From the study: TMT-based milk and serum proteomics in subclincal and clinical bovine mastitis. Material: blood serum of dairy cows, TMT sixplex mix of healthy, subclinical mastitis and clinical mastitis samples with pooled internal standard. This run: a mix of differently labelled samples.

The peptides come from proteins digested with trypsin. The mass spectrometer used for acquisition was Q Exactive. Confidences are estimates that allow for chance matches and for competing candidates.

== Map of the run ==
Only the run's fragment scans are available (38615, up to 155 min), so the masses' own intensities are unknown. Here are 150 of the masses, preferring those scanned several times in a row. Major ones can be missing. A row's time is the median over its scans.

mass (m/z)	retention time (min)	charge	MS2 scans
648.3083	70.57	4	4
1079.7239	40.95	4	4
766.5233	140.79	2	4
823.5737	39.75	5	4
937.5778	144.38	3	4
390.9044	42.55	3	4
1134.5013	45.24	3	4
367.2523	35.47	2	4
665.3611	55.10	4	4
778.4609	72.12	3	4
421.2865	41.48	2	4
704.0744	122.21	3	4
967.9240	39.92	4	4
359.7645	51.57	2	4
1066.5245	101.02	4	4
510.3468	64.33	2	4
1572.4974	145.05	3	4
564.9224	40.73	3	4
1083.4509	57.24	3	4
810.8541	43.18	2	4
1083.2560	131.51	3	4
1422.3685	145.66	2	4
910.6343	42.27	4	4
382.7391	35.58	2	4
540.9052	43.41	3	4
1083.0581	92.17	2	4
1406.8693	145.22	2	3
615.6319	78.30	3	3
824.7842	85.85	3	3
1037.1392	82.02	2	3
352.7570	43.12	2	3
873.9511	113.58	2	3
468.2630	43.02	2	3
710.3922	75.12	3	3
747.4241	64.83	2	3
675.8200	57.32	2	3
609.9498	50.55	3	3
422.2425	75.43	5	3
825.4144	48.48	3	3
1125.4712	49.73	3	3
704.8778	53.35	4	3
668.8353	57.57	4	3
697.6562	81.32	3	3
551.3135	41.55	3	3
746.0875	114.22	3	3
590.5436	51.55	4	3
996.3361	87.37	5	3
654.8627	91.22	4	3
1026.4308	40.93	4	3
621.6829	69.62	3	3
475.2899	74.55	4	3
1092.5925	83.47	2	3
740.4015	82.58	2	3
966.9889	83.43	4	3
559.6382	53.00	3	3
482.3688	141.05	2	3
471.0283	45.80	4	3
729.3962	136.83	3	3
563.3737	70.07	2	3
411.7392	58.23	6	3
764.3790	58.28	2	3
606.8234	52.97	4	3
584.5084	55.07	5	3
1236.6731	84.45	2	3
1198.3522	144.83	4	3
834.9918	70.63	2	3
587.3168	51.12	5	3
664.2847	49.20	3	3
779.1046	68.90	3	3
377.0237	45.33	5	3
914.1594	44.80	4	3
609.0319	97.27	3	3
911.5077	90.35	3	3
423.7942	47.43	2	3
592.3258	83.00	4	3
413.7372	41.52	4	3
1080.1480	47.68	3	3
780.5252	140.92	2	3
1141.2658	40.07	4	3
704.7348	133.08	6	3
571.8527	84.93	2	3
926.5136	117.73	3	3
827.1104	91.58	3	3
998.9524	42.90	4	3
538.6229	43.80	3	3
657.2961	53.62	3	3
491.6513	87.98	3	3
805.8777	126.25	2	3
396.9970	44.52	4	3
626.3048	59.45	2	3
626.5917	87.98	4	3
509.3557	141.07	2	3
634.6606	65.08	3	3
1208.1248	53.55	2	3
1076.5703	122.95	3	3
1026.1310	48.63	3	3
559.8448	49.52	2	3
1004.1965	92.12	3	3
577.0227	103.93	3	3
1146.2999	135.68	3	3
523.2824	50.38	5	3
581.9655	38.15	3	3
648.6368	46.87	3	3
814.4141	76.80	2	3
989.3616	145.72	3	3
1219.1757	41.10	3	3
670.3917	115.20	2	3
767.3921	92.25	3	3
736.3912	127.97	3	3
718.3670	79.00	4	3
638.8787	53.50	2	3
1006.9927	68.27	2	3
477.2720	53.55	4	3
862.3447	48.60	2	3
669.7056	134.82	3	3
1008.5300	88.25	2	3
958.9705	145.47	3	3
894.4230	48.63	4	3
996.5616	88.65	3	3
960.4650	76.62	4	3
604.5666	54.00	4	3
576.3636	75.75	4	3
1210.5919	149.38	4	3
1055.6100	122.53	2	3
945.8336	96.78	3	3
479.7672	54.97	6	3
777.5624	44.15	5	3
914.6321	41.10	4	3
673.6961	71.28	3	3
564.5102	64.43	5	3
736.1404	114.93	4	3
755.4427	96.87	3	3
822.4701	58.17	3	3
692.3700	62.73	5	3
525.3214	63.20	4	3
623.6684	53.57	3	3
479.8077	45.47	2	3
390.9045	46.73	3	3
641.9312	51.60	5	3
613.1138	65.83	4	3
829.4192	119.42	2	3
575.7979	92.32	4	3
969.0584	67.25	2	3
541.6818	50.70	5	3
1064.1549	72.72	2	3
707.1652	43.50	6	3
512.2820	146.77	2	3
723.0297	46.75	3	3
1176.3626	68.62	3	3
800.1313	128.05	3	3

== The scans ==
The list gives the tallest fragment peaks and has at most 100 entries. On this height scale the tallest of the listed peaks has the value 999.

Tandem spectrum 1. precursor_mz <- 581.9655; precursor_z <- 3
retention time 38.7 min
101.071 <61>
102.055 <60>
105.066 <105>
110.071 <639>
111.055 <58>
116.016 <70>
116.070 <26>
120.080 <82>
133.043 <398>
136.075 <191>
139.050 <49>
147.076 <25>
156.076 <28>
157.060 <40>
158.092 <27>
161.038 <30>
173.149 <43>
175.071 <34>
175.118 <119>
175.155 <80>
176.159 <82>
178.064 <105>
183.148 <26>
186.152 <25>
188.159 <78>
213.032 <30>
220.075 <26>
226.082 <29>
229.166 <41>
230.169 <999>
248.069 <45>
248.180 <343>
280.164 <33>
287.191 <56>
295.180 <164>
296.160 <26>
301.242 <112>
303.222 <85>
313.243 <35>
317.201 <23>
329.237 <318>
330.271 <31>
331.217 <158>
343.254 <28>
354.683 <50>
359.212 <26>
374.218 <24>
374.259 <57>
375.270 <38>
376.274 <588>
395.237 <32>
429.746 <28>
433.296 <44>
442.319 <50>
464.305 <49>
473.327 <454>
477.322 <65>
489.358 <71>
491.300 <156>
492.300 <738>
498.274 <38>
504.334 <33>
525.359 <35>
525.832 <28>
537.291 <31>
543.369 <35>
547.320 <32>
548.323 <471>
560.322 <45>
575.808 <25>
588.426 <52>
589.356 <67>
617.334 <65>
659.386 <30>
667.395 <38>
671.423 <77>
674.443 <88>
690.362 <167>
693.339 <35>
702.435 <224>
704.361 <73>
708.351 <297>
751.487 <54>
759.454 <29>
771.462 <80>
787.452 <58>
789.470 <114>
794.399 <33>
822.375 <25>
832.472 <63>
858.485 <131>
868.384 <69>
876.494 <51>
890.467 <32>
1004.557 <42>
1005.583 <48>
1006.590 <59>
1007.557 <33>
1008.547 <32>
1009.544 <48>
Peptide call: [+229.1629]-VYPLSSC[+57.0215]C[+57.0215]GDK[+229.1629] (prob. 0.99)
Fragment ions: 133.04 = immonium C(cam); 136.08 = immonium Y; 230.17 = whole tag; 301.24 = a(1); 329.24 = b(1); 354.68 = y(4)++; 376.27 = y(1); 464.31 = a(2); 491.30 = y(2); 492.30 = b(2); 548.32 = y(3); 589.36 = b(3); 674.44 = a(4); 702.44 = b(4); 708.35 = y(4); 771.46 = b(5)-H2O; 789.47 = b(5); 858.49 = b(6)-H2O; 868.38 = y(5); 876.49 = b(6)

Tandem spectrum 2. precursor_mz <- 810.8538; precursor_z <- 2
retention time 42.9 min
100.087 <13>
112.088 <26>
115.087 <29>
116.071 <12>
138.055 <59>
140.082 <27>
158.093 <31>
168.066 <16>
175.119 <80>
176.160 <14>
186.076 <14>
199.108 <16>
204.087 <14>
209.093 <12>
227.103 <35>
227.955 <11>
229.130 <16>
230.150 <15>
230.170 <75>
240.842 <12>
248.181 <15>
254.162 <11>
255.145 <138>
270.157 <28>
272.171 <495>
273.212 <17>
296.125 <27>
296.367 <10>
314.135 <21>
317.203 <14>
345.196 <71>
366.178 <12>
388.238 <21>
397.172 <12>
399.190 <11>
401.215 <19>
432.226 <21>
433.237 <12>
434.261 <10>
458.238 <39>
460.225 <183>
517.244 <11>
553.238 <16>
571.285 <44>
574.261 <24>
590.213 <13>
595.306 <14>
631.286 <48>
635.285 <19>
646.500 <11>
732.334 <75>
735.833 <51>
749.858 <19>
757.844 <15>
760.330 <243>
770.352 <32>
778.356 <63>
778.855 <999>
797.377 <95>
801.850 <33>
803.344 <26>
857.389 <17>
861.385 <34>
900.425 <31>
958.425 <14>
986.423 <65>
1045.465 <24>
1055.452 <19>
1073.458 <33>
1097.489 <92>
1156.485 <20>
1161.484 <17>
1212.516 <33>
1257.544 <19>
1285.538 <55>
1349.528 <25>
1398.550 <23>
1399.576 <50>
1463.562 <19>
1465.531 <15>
Peptide call: [+229.1629]-DDGGGEPESM[+15.9949]EPR (prob. 0.99)
Fragment ions: 112.09 = immonium R-NH3; 158.09 = y(1)-NH3; 175.12 = y(1); 230.17 = whole tag; 254.16 = y(2)-H2O; 255.15 = y(2)-NH3; 272.17 = y(2); 296.13 = int PES-H2O; 314.14 = int PES; 317.20 = a(1); 345.20 = b(1); 401.22 = y(3); 432.23 = a(2); 460.23 = b(2); 517.24 = b(3); 571.29 = y(5)-CH4SO; 574.26 = b(4); 590.21 = int PESM[+15.9949]E; 631.29 = b(5); 635.29 = y(5); 732.33 = a(6); 760.33 = b(6); 778.86 = p-CH4SO++; 797.38 = y(7)-CH4SO; 801.85 = p-H2O++; 857.39 = b(7); 861.39 = y(7); 958.43 = a(8); 986.42 = b(8); 1045.47 = a(9); 1055.45 = b(9)-H2O; 1073.46 = b(9); 1097.49 = y(11)-CH4SO; 1161.48 = y(11); 1212.52 = y(12)-CH4SO; 1285.54 = b(11)-CH4SO; 1349.53 = b(11)

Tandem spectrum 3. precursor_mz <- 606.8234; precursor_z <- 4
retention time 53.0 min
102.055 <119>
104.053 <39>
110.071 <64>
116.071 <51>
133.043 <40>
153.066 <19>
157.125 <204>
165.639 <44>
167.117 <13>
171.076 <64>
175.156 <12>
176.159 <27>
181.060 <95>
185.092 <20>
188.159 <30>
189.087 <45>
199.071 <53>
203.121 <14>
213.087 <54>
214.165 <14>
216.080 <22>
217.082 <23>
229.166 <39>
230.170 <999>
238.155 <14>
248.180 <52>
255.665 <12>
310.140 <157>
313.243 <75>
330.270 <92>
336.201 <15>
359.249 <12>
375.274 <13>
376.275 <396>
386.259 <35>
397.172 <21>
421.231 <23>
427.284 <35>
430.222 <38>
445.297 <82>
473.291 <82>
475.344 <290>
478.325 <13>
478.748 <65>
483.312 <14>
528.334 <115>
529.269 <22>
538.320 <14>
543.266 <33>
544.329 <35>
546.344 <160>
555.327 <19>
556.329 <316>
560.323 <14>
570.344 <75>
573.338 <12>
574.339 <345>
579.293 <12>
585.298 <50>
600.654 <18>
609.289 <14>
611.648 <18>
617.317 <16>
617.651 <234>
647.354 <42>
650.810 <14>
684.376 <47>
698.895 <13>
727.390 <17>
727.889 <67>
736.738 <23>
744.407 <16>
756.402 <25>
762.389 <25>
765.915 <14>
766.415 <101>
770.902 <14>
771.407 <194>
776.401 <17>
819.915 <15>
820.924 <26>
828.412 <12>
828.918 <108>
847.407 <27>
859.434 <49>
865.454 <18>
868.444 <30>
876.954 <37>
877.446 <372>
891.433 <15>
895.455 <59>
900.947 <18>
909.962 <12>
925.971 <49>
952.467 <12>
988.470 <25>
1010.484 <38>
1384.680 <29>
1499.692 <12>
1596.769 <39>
Peptide call: ESK[+229.1629]PPDSSK[+229.1629]DEC[+57.0215]MVK[+229.1629] (prob. 0.99)
Fragment ions: 102.06 = a(1); 104.05 = immonium M; 133.04 = immonium C(cam); 185.09 = int PD-CO; 189.09 = a(2); 199.07 = b(2)-H2O; 213.09 = int PD; 217.08 = b(2); 230.17 = whole tag; 310.14 = int PPD; 336.20 = b(4)++; 359.25 = y(1)-NH3; 376.28 = y(1); 397.17 = int PPDS; 427.28 = int SK[+229.1629]-H2O; 445.30 = int SK[+229.1629]; 473.29 = int K[+229.1629]D; 475.34 = y(2); 529.27 = b(8)++; 546.34 = a(3); 556.33 = b(3)-H2O; 560.32 = int SK[+229.1629]D; 574.34 = b(3); 585.30 = y(11)+++; 617.65 = y(12)+++; 647.35 = int DSSK[+229.1629]; 684.38 = y(7)++; 698.90 = b(9)-H2O++; 727.89 = y(8)++; 736.74 = y(13)+++; 744.41 = int PDSSK[+229.1629]; 756.40 = b(10)-H2O++; 766.42 = y(4); 771.41 = y(9)++; 819.92 = y(10)-H2O++; 820.92 = b(11)-H2O++; 828.92 = y(10)++; 859.43 = int PDSSK[+229.1629]D; 865.45 = b(6)-H2O; 868.44 = y(11)-H2O++; 877.45 = y(11)++; 895.46 = y(5); 900.95 = b(12)-H2O++; 925.97 = y(12)++; 1010.48 = y(6)

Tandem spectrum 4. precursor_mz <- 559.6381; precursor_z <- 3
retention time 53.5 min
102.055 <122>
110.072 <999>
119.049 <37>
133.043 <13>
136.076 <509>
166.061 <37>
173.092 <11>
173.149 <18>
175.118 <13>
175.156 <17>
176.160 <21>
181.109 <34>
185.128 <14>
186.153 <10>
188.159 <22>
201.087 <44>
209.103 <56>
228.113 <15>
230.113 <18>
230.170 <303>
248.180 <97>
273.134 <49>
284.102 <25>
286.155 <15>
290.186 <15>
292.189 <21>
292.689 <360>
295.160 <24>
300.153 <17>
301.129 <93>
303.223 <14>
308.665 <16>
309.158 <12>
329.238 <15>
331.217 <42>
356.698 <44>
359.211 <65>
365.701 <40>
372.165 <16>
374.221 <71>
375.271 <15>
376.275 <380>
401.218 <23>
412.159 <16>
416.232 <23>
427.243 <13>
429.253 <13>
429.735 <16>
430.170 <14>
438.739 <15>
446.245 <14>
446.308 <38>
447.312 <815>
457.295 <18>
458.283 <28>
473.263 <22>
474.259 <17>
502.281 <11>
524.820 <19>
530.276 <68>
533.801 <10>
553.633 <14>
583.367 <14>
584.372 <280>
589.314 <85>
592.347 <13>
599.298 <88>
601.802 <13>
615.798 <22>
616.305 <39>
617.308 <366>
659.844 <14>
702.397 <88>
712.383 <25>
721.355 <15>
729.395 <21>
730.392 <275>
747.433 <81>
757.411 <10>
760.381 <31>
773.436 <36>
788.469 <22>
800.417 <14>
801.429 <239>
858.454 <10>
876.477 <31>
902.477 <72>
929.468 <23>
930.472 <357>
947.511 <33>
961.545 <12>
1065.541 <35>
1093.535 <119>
Peptide call: [+229.1629]-EGGGSLAEYHAK[+229.1629] (prob. 0.99)
Fragment ions: 102.06 = immonium E; 110.07 = immonium H; 136.08 = immonium Y; 173.09 = int AE-CO; 181.11 = int HA-CO; 185.13 = int LA; 201.09 = int AE; 209.10 = int HA; 230.17 = whole tag; 273.13 = int YH-CO; 292.69 = y(3)++; 301.13 = int YH; 331.22 = a(1); 359.21 = b(1); 372.17 = int YHA; 374.22 = y(4)++; 376.28 = y(1); 412.16 = int EYH-H2O; 416.23 = b(2); 429.74 = y(5)-H2O++; 430.17 = int EYH; 438.74 = y(5)++; 447.31 = y(2); 474.26 = y(6)++; 502.28 = a(4); 530.28 = b(4); 553.63 = p-H2O+++; 584.37 = y(3); 589.31 = a(5); 599.30 = b(5)-H2O; 615.80 = b(10)++; 617.31 = b(5); 659.84 = y(11)++; 702.40 = a(6); 712.38 = b(6)-H2O; 730.39 = b(6); 747.43 = y(4); 773.44 = a(7); 801.43 = b(7); 876.48 = y(5); 902.48 = a(8); 930.47 = b(8); 947.51 = y(6); 1065.54 = a(9); 1093.54 = b(9)

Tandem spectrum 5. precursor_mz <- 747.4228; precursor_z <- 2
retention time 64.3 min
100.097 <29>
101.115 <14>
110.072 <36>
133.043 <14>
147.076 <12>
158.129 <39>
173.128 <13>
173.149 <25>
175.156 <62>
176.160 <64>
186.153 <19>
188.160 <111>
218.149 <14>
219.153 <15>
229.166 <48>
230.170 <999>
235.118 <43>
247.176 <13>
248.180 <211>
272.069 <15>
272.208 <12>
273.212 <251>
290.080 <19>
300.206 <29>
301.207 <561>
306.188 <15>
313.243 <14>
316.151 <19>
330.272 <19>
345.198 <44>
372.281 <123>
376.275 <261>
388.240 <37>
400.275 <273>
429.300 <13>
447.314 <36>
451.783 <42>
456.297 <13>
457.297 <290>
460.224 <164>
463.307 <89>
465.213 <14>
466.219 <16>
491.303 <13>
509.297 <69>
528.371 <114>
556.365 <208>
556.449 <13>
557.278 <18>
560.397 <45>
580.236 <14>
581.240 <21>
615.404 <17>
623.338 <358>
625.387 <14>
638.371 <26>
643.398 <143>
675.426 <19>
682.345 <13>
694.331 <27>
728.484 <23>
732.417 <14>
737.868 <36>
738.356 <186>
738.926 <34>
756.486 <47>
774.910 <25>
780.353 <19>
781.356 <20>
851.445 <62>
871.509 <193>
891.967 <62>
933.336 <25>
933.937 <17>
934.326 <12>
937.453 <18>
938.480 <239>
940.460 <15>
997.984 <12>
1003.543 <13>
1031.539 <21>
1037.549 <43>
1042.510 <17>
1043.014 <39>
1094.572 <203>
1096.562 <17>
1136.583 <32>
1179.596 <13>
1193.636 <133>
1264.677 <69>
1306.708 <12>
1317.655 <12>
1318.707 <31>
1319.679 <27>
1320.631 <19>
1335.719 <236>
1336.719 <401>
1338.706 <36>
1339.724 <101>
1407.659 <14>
Peptide call: [+229.1629]-AVGVSIDC[+57.0215]SK[+229.1629] (prob. 0.99)
Fragment ions: 133.04 = immonium C(cam); 230.17 = whole tag; 273.21 = a(1); 301.21 = b(1); 316.15 = int SID; 372.28 = a(2); 376.28 = y(1); 400.28 = b(2); 429.30 = a(3); 457.30 = b(3); 463.31 = y(2); 528.37 = a(4); 556.37 = b(4); 615.40 = a(5); 623.34 = y(3); 625.39 = b(5)-H2O; 643.40 = b(5); 728.48 = a(6); 756.49 = b(6); 851.45 = y(5); 871.51 = b(7); 938.48 = y(6); 1003.54 = a(8); 1031.54 = b(8); 1037.55 = y(7); 1094.57 = y(8); 1193.64 = y(9)

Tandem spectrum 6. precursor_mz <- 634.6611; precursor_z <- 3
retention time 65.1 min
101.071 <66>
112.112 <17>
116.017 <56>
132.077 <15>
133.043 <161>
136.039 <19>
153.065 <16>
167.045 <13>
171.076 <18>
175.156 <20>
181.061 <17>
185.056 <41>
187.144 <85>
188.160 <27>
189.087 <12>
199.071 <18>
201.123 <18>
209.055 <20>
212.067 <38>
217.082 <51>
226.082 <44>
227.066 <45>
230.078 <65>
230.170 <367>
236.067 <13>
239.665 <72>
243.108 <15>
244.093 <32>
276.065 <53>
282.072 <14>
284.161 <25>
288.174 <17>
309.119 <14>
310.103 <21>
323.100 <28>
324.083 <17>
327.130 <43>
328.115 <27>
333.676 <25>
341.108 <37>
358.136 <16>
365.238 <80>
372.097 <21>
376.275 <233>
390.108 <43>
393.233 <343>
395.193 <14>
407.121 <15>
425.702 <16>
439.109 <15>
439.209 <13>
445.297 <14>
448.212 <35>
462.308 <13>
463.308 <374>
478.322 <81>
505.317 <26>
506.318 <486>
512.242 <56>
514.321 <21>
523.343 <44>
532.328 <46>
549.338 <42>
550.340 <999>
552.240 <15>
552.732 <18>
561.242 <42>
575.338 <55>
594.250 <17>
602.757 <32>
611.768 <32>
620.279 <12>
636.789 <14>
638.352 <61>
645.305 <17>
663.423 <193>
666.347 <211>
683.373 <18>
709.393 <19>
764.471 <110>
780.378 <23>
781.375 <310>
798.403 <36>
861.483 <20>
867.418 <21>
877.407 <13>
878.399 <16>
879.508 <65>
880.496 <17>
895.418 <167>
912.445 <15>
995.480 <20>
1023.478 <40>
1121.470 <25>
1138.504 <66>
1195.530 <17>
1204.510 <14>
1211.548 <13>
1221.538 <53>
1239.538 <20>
Peptide call: [+229.1629]-YIC[+57.0215]DNQDTISSK[+229.1629] (prob. 0.99)
Fragment ions: 101.07 = immonium Q; 133.04 = immonium C(cam); 189.09 = int DT-CO; 199.07 = int DT-H2O; 201.12 = int IS; 217.08 = int DT; 230.08 = int DN; 230.17 = whole tag; 243.11 = int NQ; 244.09 = int QD; 276.07 = int C[+57.0215]D; 358.14 = int DNQ; 365.24 = a(1); 376.28 = y(1); 390.11 = int C[+57.0215]DN; 393.23 = b(1); 445.30 = y(2)-H2O; 463.31 = y(2); 478.32 = a(2); 506.32 = b(2); 532.33 = y(3)-H2O; 550.34 = y(3); 638.35 = a(3); 663.42 = y(4); 666.35 = b(3); 764.47 = y(5); 781.38 = b(4); 861.48 = y(6)-H2O; 867.42 = a(5); 877.41 = b(5)-H2O; 878.40 = b(5)-NH3; 895.42 = b(5); 995.48 = a(6); 1023.48 = b(6); 1121.47 = b(7)-NH3; 1138.50 = b(7); 1221.54 = b(8)-H2O

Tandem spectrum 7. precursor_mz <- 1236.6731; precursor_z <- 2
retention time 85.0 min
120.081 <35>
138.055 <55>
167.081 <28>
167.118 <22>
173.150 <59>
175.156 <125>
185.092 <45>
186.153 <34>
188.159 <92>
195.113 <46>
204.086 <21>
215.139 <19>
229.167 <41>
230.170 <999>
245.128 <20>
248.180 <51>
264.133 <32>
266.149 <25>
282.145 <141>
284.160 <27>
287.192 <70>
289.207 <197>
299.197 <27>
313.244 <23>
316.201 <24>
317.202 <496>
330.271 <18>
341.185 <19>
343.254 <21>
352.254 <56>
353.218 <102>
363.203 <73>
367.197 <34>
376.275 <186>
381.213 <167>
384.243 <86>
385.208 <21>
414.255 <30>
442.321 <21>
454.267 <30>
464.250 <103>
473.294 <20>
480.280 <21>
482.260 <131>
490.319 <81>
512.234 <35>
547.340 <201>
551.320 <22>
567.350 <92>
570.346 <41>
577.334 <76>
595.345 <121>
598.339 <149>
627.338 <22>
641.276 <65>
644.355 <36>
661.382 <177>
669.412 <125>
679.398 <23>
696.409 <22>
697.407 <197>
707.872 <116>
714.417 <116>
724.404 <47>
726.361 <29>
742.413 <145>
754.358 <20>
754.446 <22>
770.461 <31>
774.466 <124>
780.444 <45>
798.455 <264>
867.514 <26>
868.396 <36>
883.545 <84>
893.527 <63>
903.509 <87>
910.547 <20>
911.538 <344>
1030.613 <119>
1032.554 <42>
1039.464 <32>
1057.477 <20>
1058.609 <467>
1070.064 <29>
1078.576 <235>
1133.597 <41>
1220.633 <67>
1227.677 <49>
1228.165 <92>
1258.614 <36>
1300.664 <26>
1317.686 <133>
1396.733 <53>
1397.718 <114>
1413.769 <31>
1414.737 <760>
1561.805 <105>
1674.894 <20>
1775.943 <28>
Peptide call: [+229.1629]-SPPSVTLFPPSTEELNGNK[+229.1629] (prob. 0.99)
Fragment ions: 120.08 = immonium F; 167.08 = int PS-H2O; 167.12 = int PP-CO; 185.09 = int PS; 195.11 = int PP; 215.14 = int TL; 230.17 = whole tag; 245.13 = int FP; 264.13 = int PPS-H2O; 266.15 = int PSV-H2O; 282.15 = int PPS; 284.16 = int PSV; 289.21 = a(1); 317.20 = b(1); 376.28 = y(1); 381.21 = int PPSV; 385.21 = int PSVT; 414.26 = b(2); 473.29 = y(2)-NH3; 482.26 = int PPSVT; 490.32 = y(2); 512.23 = int PPSTE; 547.34 = y(3); 570.35 = a(4); 595.35 = int PPSVTL; 598.34 = b(4); 641.28 = int PPSTEE; 644.36 = y(4)-NH3; 661.38 = y(4); 669.41 = a(5); 679.40 = b(5)-H2O; 697.41 = b(5); 707.87 = y(11)++; 770.46 = a(6); 774.47 = y(5); 780.44 = b(6)-H2O; 798.46 = b(6); 883.55 = a(7); 893.53 = b(7)-H2O; 903.51 = y(6); 911.54 = b(7); 1030.61 = a(8); 1032.55 = y(7); 1058.61 = b(8); 1070.06 = y(18)-NH3++; 1078.58 = y(18)++; 1133.60 = y(8); 1220.63 = y(9); 1227.68 = p-H2O++; 1228.17 = p-NH3++; 1300.66 = y(10)-NH3; 1317.69 = y(10); 1396.73 = y(11)-H2O; 1397.72 = y(11)-NH3; 1414.74 = y(11); 1561.81 = y(12); 1674.89 = y(13); 1775.94 = y(14)

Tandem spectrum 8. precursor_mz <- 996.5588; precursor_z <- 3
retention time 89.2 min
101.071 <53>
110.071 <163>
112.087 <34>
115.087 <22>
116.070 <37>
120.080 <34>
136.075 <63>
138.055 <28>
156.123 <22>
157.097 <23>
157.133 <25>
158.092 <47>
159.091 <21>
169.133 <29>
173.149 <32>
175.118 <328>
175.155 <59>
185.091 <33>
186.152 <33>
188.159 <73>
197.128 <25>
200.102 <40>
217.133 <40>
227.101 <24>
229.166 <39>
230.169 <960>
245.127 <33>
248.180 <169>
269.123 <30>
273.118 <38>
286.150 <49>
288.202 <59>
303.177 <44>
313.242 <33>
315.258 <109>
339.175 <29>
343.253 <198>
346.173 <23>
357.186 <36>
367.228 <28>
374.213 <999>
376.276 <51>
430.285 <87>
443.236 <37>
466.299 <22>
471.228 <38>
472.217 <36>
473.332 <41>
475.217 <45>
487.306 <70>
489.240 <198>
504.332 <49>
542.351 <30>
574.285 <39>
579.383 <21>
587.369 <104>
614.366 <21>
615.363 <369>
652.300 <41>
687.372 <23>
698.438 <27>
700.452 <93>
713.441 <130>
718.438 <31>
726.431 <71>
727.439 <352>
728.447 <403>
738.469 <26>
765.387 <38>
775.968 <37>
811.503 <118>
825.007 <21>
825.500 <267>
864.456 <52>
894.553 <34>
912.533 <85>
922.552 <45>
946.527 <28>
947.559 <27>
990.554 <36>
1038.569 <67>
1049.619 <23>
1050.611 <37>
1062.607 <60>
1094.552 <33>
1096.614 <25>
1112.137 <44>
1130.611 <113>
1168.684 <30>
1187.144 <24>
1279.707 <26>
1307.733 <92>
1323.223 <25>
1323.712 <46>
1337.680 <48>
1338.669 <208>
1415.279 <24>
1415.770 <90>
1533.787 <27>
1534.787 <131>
Peptide call: [+229.1629]-LSGQLPSPSK[+229.1629]PVPFTEVLYN[+0.9840]AQR (prob. 0.99)
Fragment ions: 101.07 = immonium Q; 112.09 = immonium R-NH3; 120.08 = immonium F; 136.08 = immonium Y; 157.10 = int PS-CO; 158.09 = y(1)-NH3; 169.13 = int PV-CO; 175.12 = y(1); 185.09 = int PS; 197.13 = int PV; 200.10 = int AQ; 230.17 = whole tag; 245.13 = y(4)++; 273.12 = int SGQ; 286.15 = y(2)-NH3; 303.18 = y(2); 315.26 = a(1); 343.25 = b(1); 346.17 = int PFT; 357.19 = y(3)-NH3; 374.21 = y(3); 430.29 = b(2); 471.23 = y(4)-H2O; 472.22 = y(4)-NH3; 475.22 = int PFTE; 487.31 = b(3); 489.24 = y(4); 542.35 = int PSK[+229.1629]; 574.29 = int PFTEV; 587.37 = a(4); 615.36 = b(4); 652.30 = y(5); 687.37 = int PFTEVL; 700.45 = a(5); 718.44 = b(10)-H2O++; 726.43 = int PSPSK[+229.1629]; 727.44 = b(10)++; 728.45 = b(5); 738.47 = int PSK[+229.1629]PV; 765.39 = y(6); 775.97 = b(11)++; 825.50 = b(6); 864.46 = y(7); 912.53 = b(7); 946.53 = y(14)++; 947.56 = b(14)++; 990.55 = p-H2O+++; 1038.57 = y(16)++; 1062.61 = b(16)++; 1094.55 = y(9); 1096.61 = b(9); 1112.14 = b(17)++; 1130.61 = y(18)++; 1168.68 = b(18)++; 1187.14 = y(19)++; 1307.73 = b(20)++; 1338.67 = y(11); 1534.79 = y(13)

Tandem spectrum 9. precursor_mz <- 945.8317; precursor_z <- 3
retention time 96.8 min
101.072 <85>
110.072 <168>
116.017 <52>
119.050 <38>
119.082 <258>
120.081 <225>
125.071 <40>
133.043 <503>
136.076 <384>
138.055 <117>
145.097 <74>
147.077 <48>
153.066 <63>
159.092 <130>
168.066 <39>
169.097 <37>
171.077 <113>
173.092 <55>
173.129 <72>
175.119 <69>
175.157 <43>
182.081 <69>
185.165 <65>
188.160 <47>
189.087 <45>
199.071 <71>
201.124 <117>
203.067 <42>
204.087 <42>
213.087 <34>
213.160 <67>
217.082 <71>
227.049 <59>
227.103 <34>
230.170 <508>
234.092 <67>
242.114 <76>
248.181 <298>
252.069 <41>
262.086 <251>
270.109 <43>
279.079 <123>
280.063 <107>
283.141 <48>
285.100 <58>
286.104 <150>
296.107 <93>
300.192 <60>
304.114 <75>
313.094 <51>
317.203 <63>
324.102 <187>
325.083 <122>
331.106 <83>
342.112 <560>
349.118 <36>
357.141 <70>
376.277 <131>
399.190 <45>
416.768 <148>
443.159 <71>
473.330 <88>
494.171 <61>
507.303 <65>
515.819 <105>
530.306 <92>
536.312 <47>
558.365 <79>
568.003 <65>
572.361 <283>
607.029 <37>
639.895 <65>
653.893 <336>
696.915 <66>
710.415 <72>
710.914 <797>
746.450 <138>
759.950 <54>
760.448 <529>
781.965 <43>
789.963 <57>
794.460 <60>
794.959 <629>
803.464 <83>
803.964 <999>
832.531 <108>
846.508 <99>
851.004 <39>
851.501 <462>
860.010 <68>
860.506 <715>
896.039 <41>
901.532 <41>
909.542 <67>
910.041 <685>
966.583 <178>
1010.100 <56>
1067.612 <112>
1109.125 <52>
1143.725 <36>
Peptide call: [+229.1629]-STGK[+229.1629]PTLYNVSLVLSDTASTC[+57.0215]Y (prob. 0.99)
Fragment ions: 133.04 = immonium C(cam); 136.08 = immonium Y; 145.10 = int TA-CO; 171.08 = int ST-H2O; 173.09 = int TA; 173.13 = int SL-CO; 182.08 = y(1); 185.17 = int LV-CO; 189.09 = int ST; 199.07 = int DT-H2O; 201.12 = int SL; 203.07 = int SD; 213.16 = int LV; 217.08 = int DT; 230.17 = whole tag; 234.09 = int TC[+57.0215]-CO; 262.09 = int TC[+57.0215]; 286.10 = int SDT-H2O; 300.19 = int VSL; 304.11 = int SDT; 317.20 = b(1); 324.10 = y(2)-H2O; 331.11 = int STC[+57.0215]-H2O; 342.11 = y(2); 349.12 = int STC[+57.0215]; 416.77 = b(4)++; 443.16 = y(3); 507.30 = b(6)-NH3++; 515.82 = b(6)++; 572.36 = b(7)++; 653.89 = b(8)++; 710.91 = b(9)++; 760.45 = b(10)++; 794.96 = b(11)-H2O++; 803.96 = b(11)++; 832.53 = b(4); 851.50 = b(12)-H2O++; 860.51 = b(12)++; 901.53 = b(13)-NH3++; 910.04 = b(13)++; 966.58 = b(14)++; 1010.10 = b(15)++; 1067.61 = b(16)++; 1109.13 = b(17)-H2O++

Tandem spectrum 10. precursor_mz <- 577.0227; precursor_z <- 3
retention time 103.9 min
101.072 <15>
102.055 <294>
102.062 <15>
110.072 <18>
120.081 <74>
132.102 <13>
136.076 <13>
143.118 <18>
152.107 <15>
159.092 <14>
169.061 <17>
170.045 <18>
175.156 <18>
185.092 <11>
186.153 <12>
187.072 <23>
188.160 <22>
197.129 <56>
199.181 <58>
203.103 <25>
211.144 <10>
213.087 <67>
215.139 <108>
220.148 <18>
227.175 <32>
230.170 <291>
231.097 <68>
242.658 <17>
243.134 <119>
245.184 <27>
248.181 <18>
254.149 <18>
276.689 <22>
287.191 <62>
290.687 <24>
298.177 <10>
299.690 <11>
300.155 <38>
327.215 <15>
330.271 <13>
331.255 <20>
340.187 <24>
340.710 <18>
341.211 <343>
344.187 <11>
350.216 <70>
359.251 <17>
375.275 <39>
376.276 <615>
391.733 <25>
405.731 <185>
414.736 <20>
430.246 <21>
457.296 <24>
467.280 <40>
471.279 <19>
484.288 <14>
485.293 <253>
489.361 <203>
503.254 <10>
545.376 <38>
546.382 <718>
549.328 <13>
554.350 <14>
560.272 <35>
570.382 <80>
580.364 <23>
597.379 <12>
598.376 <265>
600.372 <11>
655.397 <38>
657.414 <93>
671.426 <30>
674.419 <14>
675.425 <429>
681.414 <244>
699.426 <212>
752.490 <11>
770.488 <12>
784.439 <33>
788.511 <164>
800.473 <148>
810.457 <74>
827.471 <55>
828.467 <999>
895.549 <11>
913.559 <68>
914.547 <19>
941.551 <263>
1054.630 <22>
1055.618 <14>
Peptide call: [+229.1629]-GPTLTEILEGLK[+229.1629] (prob. 0.99)
Fragment ions: 102.06 = immonium E; 169.06 = int EG-H2O; 187.07 = int EG; 197.13 = int TL-H2O; 199.18 = int IL-CO; 203.10 = int TE-CO; 213.09 = int TE-H2O; 215.14 = int TL; 227.18 = int IL; 230.17 = whole tag; 231.10 = int TE; 243.13 = int EI; 245.18 = y(2)++; 287.19 = b(1); 300.16 = int LEG; 359.25 = y(1)-NH3; 376.28 = y(1); 457.30 = a(3); 467.28 = b(3)-H2O; 485.29 = b(3); 489.36 = y(2); 546.38 = y(3); 570.38 = a(4); 580.36 = b(4)-H2O; 598.38 = b(4); 657.41 = y(4)-H2O; 671.43 = a(5); 675.43 = y(4); 681.41 = b(5)-H2O; 699.43 = b(5); 788.51 = y(5); 800.47 = a(6); 810.46 = b(6)-H2O; 828.47 = b(6); 913.56 = a(7); 941.55 = b(7); 1054.63 = b(8)

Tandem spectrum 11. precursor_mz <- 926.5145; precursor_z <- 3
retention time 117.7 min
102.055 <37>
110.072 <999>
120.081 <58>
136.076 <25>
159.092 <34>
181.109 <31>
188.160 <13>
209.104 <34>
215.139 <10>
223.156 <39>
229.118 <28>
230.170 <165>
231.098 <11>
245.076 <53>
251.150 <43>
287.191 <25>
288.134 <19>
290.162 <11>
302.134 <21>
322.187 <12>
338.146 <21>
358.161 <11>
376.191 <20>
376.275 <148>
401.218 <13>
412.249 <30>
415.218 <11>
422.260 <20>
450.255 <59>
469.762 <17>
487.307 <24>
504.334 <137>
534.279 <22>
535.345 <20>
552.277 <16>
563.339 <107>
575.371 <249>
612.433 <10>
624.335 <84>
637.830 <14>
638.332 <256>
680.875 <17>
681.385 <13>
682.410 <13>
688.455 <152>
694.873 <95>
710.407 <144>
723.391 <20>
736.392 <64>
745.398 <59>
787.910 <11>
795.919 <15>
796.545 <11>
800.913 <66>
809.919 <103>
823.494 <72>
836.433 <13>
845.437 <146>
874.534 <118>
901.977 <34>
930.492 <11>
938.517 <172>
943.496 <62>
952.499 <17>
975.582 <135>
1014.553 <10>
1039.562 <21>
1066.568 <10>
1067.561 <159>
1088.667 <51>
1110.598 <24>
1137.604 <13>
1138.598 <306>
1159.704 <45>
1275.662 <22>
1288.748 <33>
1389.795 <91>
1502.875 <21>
Peptide call: [+229.1629]-GYIFIDEAHITEALTWLAQK[+229.1629] (prob. 0.99)
Fragment ions: 102.06 = immonium E; 110.07 = immonium H; 120.08 = immonium F; 136.08 = immonium Y; 159.09 = immonium W; 181.11 = int AH-CO; 209.10 = int AH; 215.14 = int IT; 223.16 = int HI-CO; 229.12 = int ID; 230.17 = whole tag; 231.10 = int TE; 245.08 = int DE; 251.15 = int HI; 287.19 = b(1); 288.13 = int TW; 302.13 = int TEA; 322.19 = int AHI; 338.15 = int EAH; 358.16 = int IDE; 376.28 = y(1); 401.22 = int LTW; 415.22 = int ITEA; 422.26 = a(2); 450.26 = b(2); 487.31 = y(2)-NH3; 504.33 = y(2); 535.35 = a(3); 563.34 = b(3); 575.37 = y(3); 638.33 = b(9)++; 682.41 = a(4); 688.46 = y(4); 694.87 = b(10)++; 710.41 = b(4); 736.39 = b(11)-H2O++; 745.40 = b(11)++; 800.91 = b(12)-H2O++; 809.92 = b(12)++; 823.49 = b(5); 836.43 = b(13)-H2O++; 845.44 = b(13)++; 874.53 = y(5); 901.98 = b(14)++; 938.52 = b(6); 943.50 = b(15)-H2O++; 952.50 = b(15)++; 975.58 = y(6); 1039.56 = a(7); 1067.56 = b(7); 1088.67 = y(7); 1110.60 = a(8); 1137.60 = b(18)++; 1138.60 = b(8); 1159.70 = y(8); 1275.66 = b(9); 1288.75 = y(9); 1389.80 = y(10); 1502.88 = y(11)

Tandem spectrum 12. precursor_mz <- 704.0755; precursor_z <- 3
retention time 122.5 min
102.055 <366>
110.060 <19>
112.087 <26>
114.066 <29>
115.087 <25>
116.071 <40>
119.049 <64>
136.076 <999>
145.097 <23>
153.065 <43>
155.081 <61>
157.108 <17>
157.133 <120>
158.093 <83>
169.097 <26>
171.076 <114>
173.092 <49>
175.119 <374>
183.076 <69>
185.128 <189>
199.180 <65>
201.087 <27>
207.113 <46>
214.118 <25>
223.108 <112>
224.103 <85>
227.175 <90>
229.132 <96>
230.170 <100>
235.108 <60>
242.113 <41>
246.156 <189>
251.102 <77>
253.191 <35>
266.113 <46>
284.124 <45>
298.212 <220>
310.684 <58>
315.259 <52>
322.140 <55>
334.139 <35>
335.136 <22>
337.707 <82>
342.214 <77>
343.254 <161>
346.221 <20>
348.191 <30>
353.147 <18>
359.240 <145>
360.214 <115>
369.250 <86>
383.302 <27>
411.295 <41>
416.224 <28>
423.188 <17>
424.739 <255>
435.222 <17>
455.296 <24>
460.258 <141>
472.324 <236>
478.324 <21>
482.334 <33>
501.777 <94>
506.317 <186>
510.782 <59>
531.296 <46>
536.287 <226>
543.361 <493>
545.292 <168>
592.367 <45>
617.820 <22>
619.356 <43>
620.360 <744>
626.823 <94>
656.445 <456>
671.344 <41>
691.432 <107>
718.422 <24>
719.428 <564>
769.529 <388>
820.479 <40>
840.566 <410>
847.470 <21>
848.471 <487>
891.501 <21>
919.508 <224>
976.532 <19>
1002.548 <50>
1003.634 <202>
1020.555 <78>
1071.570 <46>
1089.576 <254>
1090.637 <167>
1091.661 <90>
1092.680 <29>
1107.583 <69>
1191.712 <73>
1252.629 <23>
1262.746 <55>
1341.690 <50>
Peptide call: [+229.1629]-LYNVEATSYALLALLAR (prob. 0.99)
Fragment ions: 102.06 = immonium E; 112.09 = immonium R-NH3; 136.08 = immonium Y; 145.10 = int AT-CO; 155.08 = int AT-H2O; 157.11 = y(1)-H2O; 157.13 = int AL-CO; 158.09 = y(1)-NH3; 173.09 = int AT; 175.12 = y(1); 183.08 = int EA-H2O; 185.13 = int AL; 199.18 = int LL-CO; 201.09 = int EA; 207.11 = int YA-CO; 214.12 = int NV; 223.11 = int SY-CO; 227.18 = int LL; 229.13 = y(2)-NH3; 230.17 = whole tag; 235.11 = int YA; 246.16 = y(2); 251.10 = int SY; 298.21 = int ALL; 315.26 = a(1); 322.14 = int SYA; 342.21 = y(3)-NH3; 343.25 = b(1); 348.19 = int YAL; 359.24 = y(3); 369.25 = int ALLA; 411.30 = int LLAL; 423.19 = int ATSY; 435.22 = int SYAL; 455.30 = y(4)-NH3; 472.32 = y(4); 478.32 = a(2); 506.32 = b(2); 543.36 = y(5); 592.37 = a(3); 620.36 = b(3); 656.45 = y(6); 691.43 = a(4); 719.43 = b(4); 769.53 = y(7); 820.48 = a(5); 840.57 = y(8); 848.47 = b(5); 919.51 = b(6); 1002.55 = b(7)-H2O; 1003.63 = y(9); 1020.56 = b(7); 1089.58 = b(8)-H2O; 1107.58 = b(8); 1191.71 = y(11); 1252.63 = b(9)-H2O; 1262.75 = y(12); 1341.69 = b(10)

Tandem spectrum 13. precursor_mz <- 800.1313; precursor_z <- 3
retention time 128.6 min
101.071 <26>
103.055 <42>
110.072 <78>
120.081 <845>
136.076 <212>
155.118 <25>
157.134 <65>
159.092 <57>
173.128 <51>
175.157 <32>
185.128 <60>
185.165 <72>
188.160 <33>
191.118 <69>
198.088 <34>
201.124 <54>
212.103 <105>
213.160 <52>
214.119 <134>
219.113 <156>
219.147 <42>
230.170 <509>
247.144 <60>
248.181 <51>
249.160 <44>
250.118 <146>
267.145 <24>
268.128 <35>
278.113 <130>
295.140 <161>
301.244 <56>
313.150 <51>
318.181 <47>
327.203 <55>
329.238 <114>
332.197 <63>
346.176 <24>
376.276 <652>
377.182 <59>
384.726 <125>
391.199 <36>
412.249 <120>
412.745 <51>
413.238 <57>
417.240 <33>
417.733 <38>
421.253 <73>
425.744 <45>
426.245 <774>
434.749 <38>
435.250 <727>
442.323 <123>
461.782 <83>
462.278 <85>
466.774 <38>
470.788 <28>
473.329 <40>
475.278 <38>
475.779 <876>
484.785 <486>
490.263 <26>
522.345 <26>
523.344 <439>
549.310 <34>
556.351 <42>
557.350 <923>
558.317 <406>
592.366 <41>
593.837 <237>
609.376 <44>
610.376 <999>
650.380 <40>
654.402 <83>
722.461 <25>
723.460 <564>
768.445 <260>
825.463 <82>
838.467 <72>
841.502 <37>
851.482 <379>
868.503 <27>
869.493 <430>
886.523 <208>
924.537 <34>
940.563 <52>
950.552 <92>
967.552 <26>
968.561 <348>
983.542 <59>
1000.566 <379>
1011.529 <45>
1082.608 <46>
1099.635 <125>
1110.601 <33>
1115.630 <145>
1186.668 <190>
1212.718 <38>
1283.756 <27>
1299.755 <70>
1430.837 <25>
Peptide call: [+229.1629]-VLDPNTVFALVNYISFK[+229.1629] (prob. 0.99)
Fragment ions: 120.08 = immonium F; 136.08 = immonium Y; 157.13 = int AL-CO; 173.13 = int TV-CO; 185.13 = int AL; 185.17 = int LV-CO; 191.12 = int FA-CO; 201.12 = int TV; 212.10 = int PN; 213.16 = int LV; 214.12 = int VN; 219.11 = int FA; 219.15 = int VF-CO; 230.17 = whole tag; 247.14 = int VF; 250.12 = int NY-CO; 278.11 = int NY; 295.14 = int PNT-H2O; 301.24 = a(1); 313.15 = int PNT; 318.18 = int VFA; 327.20 = int LVN; 329.24 = b(1); 332.20 = int FAL; 376.28 = y(1); 377.18 = int VNY; 391.20 = int NYI; 435.25 = y(5)-NH3++; 442.32 = b(2); 490.26 = int LVNY; 523.34 = y(2); 557.35 = b(3); 592.37 = y(3)-H2O; 610.38 = y(3); 654.40 = b(4); 723.46 = y(4); 768.45 = b(5); 841.50 = a(6); 851.48 = b(6)-H2O; 869.49 = b(6); 886.52 = y(5); 940.56 = a(7); 950.55 = b(7)-H2O; 968.56 = b(7); 983.54 = y(6)-NH3; 1000.57 = y(6); 1082.61 = y(7)-NH3; 1099.64 = y(7); 1115.63 = b(8); 1186.67 = b(9); 1212.72 = y(8); 1283.76 = y(9); 1299.76 = b(10); 1430.84 = y(10)

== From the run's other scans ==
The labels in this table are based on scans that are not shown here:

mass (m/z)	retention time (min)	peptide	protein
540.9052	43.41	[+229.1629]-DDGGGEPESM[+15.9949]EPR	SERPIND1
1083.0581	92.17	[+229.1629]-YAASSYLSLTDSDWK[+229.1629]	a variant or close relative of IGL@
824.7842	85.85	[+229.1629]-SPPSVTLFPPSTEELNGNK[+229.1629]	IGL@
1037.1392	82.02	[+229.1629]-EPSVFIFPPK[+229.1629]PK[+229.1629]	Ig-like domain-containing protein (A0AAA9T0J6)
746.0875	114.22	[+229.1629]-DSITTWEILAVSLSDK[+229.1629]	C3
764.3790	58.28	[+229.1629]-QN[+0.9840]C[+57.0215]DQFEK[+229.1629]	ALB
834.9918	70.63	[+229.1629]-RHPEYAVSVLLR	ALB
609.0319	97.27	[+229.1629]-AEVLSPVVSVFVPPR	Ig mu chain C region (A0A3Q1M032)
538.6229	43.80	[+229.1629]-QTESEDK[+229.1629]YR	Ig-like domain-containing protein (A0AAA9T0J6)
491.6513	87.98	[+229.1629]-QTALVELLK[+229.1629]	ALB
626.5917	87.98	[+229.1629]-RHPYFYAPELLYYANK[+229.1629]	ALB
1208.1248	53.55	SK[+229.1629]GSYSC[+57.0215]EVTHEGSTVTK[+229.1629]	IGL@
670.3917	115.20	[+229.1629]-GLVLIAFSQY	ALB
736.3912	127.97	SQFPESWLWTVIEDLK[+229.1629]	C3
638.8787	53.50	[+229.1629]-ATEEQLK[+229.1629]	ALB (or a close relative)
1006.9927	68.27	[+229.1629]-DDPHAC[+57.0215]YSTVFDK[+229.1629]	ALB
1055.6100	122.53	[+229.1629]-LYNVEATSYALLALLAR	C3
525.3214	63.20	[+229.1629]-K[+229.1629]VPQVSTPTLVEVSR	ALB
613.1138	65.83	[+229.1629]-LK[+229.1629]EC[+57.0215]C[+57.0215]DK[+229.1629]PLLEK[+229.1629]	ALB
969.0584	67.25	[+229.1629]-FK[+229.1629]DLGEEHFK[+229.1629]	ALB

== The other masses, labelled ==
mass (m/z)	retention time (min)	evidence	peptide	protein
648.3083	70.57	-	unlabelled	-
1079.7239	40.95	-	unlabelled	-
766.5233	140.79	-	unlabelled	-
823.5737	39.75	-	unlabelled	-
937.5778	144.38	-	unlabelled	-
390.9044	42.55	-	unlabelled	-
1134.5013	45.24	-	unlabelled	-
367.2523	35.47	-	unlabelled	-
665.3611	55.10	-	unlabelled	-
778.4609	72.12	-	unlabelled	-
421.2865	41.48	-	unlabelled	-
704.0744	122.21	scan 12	[+229.1629]-LYNVEATSYALLALLAR	C3
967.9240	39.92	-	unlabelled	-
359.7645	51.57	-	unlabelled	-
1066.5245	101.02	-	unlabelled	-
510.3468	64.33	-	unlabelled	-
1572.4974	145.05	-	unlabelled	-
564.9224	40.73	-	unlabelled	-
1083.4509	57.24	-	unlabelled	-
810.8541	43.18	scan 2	[+229.1629]-DDGGGEPESM[+15.9949]EPR	SERPIND1
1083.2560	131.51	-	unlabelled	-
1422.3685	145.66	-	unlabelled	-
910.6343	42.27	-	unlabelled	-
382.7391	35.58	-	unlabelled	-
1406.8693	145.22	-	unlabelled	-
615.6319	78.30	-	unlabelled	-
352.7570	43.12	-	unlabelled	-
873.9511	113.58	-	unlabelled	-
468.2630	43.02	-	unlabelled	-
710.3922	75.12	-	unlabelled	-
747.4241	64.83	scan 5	[+229.1629]-AVGVSIDC[+57.0215]SK[+229.1629]	Ig-like domain-containing protein (A0AAA9T0J6)
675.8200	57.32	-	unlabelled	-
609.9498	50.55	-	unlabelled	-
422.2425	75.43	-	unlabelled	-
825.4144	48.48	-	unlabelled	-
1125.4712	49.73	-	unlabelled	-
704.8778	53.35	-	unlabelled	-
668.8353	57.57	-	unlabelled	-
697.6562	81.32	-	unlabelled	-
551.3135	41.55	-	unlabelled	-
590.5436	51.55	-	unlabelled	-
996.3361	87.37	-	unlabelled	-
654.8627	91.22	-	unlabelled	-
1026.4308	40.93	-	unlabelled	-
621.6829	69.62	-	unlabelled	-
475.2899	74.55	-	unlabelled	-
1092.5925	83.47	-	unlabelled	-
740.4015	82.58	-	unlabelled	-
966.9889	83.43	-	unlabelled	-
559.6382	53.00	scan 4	[+229.1629]-EGGGSLAEYHAK[+229.1629]	APOA1
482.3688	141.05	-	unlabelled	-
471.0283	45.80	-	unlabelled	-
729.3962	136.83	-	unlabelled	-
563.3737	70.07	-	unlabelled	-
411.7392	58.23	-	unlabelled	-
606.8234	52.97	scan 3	ESK[+229.1629]PPDSSK[+229.1629]DEC[+57.0215]MVK[+229.1629]	TF
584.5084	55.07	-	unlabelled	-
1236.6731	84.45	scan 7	[+229.1629]-SPPSVTLFPPSTEELNGNK[+229.1629]	IGL@
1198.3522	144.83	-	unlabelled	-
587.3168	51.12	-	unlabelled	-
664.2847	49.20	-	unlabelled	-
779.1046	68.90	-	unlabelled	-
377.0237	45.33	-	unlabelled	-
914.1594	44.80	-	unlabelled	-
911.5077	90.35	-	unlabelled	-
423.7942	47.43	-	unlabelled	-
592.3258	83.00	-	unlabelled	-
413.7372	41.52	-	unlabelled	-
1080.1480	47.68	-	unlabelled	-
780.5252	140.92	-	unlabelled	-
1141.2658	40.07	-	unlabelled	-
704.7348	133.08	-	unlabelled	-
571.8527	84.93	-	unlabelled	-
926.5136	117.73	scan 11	[+229.1629]-GYIFIDEAHITEALTWLAQK[+229.1629]	A2M
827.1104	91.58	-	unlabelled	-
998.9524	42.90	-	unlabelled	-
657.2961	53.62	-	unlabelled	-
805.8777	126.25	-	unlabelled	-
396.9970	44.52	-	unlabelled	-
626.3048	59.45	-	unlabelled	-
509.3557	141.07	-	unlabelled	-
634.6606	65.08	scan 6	[+229.1629]-YIC[+57.0215]DNQDTISSK[+229.1629]	ALB
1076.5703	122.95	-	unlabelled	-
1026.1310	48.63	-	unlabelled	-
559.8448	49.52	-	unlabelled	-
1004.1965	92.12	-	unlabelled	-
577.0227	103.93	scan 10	[+229.1629]-GPTLTEILEGLK[+229.1629]	SERPINA3-3 (or a close relative)
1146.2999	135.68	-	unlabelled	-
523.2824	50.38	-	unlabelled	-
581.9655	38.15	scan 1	[+229.1629]-VYPLSSC[+57.0215]C[+57.0215]GDK[+229.1629]	Ig-like domain-containing protein (A0A3Q1M3L6)
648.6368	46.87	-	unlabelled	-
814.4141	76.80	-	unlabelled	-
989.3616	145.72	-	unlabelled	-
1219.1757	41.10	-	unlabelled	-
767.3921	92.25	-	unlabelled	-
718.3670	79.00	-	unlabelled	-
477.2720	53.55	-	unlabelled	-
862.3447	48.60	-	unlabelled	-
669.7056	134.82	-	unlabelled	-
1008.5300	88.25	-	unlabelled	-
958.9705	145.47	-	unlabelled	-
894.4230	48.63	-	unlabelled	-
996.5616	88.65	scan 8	[+229.1629]-LSGQLPSPSK[+229.1629]PVPFTEVLYN[+0.9840]AQR	Protein HP-20 homolog (Q2KIT0)
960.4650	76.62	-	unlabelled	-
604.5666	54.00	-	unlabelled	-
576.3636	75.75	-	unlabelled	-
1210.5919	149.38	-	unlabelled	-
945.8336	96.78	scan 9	[+229.1629]-STGK[+229.1629]PTLYNVSLVLSDTASTC[+57.0215]Y	Ig mu chain C region (A0A3Q1M032)
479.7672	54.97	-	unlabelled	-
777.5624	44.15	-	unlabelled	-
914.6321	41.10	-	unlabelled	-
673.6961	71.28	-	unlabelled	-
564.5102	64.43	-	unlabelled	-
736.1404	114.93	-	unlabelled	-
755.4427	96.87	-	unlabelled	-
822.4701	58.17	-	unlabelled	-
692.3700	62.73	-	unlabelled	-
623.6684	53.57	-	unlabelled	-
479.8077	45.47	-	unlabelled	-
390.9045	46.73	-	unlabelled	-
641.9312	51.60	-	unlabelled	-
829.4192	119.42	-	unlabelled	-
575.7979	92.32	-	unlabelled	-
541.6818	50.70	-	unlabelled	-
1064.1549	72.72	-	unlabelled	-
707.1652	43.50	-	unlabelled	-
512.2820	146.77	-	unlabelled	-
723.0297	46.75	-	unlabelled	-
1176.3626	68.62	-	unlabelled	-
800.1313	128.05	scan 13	[+229.1629]-VLDPNTVFALVNYISFK[+229.1629]	SERPINA1

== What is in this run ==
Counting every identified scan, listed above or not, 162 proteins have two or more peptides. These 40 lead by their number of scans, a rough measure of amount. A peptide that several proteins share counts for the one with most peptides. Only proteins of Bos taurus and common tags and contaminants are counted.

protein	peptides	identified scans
Albumin (ALB, P02769)	209	1418
Alpha-2-macroglobulin (A2M, Q7SIH1)	139	516
Complement C3 (C3, Q2UVX4)	177	497
Serotransferrin (TF, Q29443)	72	243
IGL@ protein (IGL@, Q3T101)	65	231
Apolipoprotein A-I (APOA1, P15497)	56	209
Ig-like domain-containing protein (A0A3Q1M3L6)	36	174
Serpin A3-1 (SERPINA3-1, Q9TTE1)	39	124
Alpha-1-antiproteinase (SERPINA1, P34955)	39	114
Ig mu chain C region (A0A3Q1M032)	50	113
Ig-like domain-containing protein (A0AAA9T0J6)	23	111
Complement C4 (C4, P01030)	81	105
Hemopexin (HPX, Q3SZV7)	37	84
Alpha-2-HS-glycoprotein (AHSG, P12763)	15	78
Inter-alpha-trypsin inhibitor heavy chain H4 (ITIH4, Q3T052)	38	74
Vitamin D-binding protein (GC, Q3MHN5)	37	71
Complement C5 (C5, F1MY85)	54	67
Complement factor H (CFH, Q28085)	42	66
ferroxidase (CP, A0A3Q1NJB1)	42	65
Complement factor B (CFB, P81187)	37	61
Pregnancy zone protein (LOC506828, F1MJK3)	38	53
Apolipoprotein B (APOB, E1BNR0)	49	51
Kininogen-1 (KNG1, P01044)	33	51
Primary amine oxidase, liver isozyme (Q29437)	31	48
Serpin A3-7 (SERPINA3-7, A2I7N3)	17	47
Prothrombin (F2, P00735)	29	44
Histidine-rich glycoprotein (HRG, A0AAA9SPT2)	25	44
Inter-alpha-trypsin inhibitor heavy chain H1 (ITIH1, Q0VCM5)	27	43
Inter-alpha-trypsin inhibitor heavy chain 2 (ITIH2, A0AAA9RW75)	25	42
Serpin family D member 1 (SERPIND1, F6R4P6)	23	42
Protein HP-20 homolog (Q2KIT0)	16	42
Plasminogen (PLG, P06868)	29	41
Apolipoprotein A-IV (APOA4, Q32PJ2)	25	41
Alpha-1-acid glycoprotein (ORM1, Q3SZR3)	16	37
IGK protein (IGK, B0JYP6)	19	36
Ig-like domain-containing protein (A5D7Q2)	29	35
Antithrombin-III (SERPINC1, P41361)	26	35
Haptoglobin (HP, Q2TBU0)	23	34
Apolipoprotein A-II (APOA2, P81644)	10	33
Afamin (AFM, G3MYZ3)	27	32

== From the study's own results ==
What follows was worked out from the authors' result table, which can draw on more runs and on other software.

== Serum proteins in dairy cows with clinical mastitis compared with healthy cows (Bos taurus) ==

Blood serum was taken from dairy cows with naturally occurring clinical mastitis and from healthy cows. The mastitic cows had visible milk changes, udder inflammation and signs of general illness such as fever and poor appetite. Healthy cows had low somatic cell counts and a negative mastitis test. Proteins were compared by TMT labelling against a pooled serum standard.

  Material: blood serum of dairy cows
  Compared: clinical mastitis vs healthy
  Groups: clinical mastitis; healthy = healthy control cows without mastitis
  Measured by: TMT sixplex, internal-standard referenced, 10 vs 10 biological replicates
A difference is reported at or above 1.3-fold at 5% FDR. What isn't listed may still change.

Of 213 proteins compared, 8 were higher and 3 lower in “clinical mastitis” than in “healthy”.

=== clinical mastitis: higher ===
Id,Description,Fold change,Same direction in
HP,Haptoglobin,3.2x,9/10
1387253120,serum amyloid A protein isoform X1,3.1x,9/10
89611,Ig gamma-2 chain C region (clone 32.2) - bovine (fragment),2x,9/10
98991290,"immunoglobulin mu heavy chain variable region, partial",1.8x,6/6
1059270816,"Chain H, Fab F08_B11 heavy chain",1.8x,7/8
509264677,"immunoglobulin gamma heavy chain variable region, partial",1.8x,9/10
1059270845,"Chain H, bovine Fab A01 heavy chain",1.7x,10/10
509264755,"immunoglobulin epsilon heavy chain variable region, partial",1.6x,7/8

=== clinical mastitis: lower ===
Gene,Protein name,Fold change,Same direction in
SERPINC1,TPA: antithrombin-III precursor,1.4x,10/10
CLU,glycoprotein III precursor,1.4x,10/10
SERPINF1,pigment epithelium-derived factor precursor,1.3x,10/10

Haptoglobin and serum amyloid A lead the increases; they are the main acute-phase proteins in cattle and are made by the liver during systemic inflammation. Immunoglobulin heavy-chain entries, many of them partial sequences, are also higher. Antithrombin-III and clusterin are lower.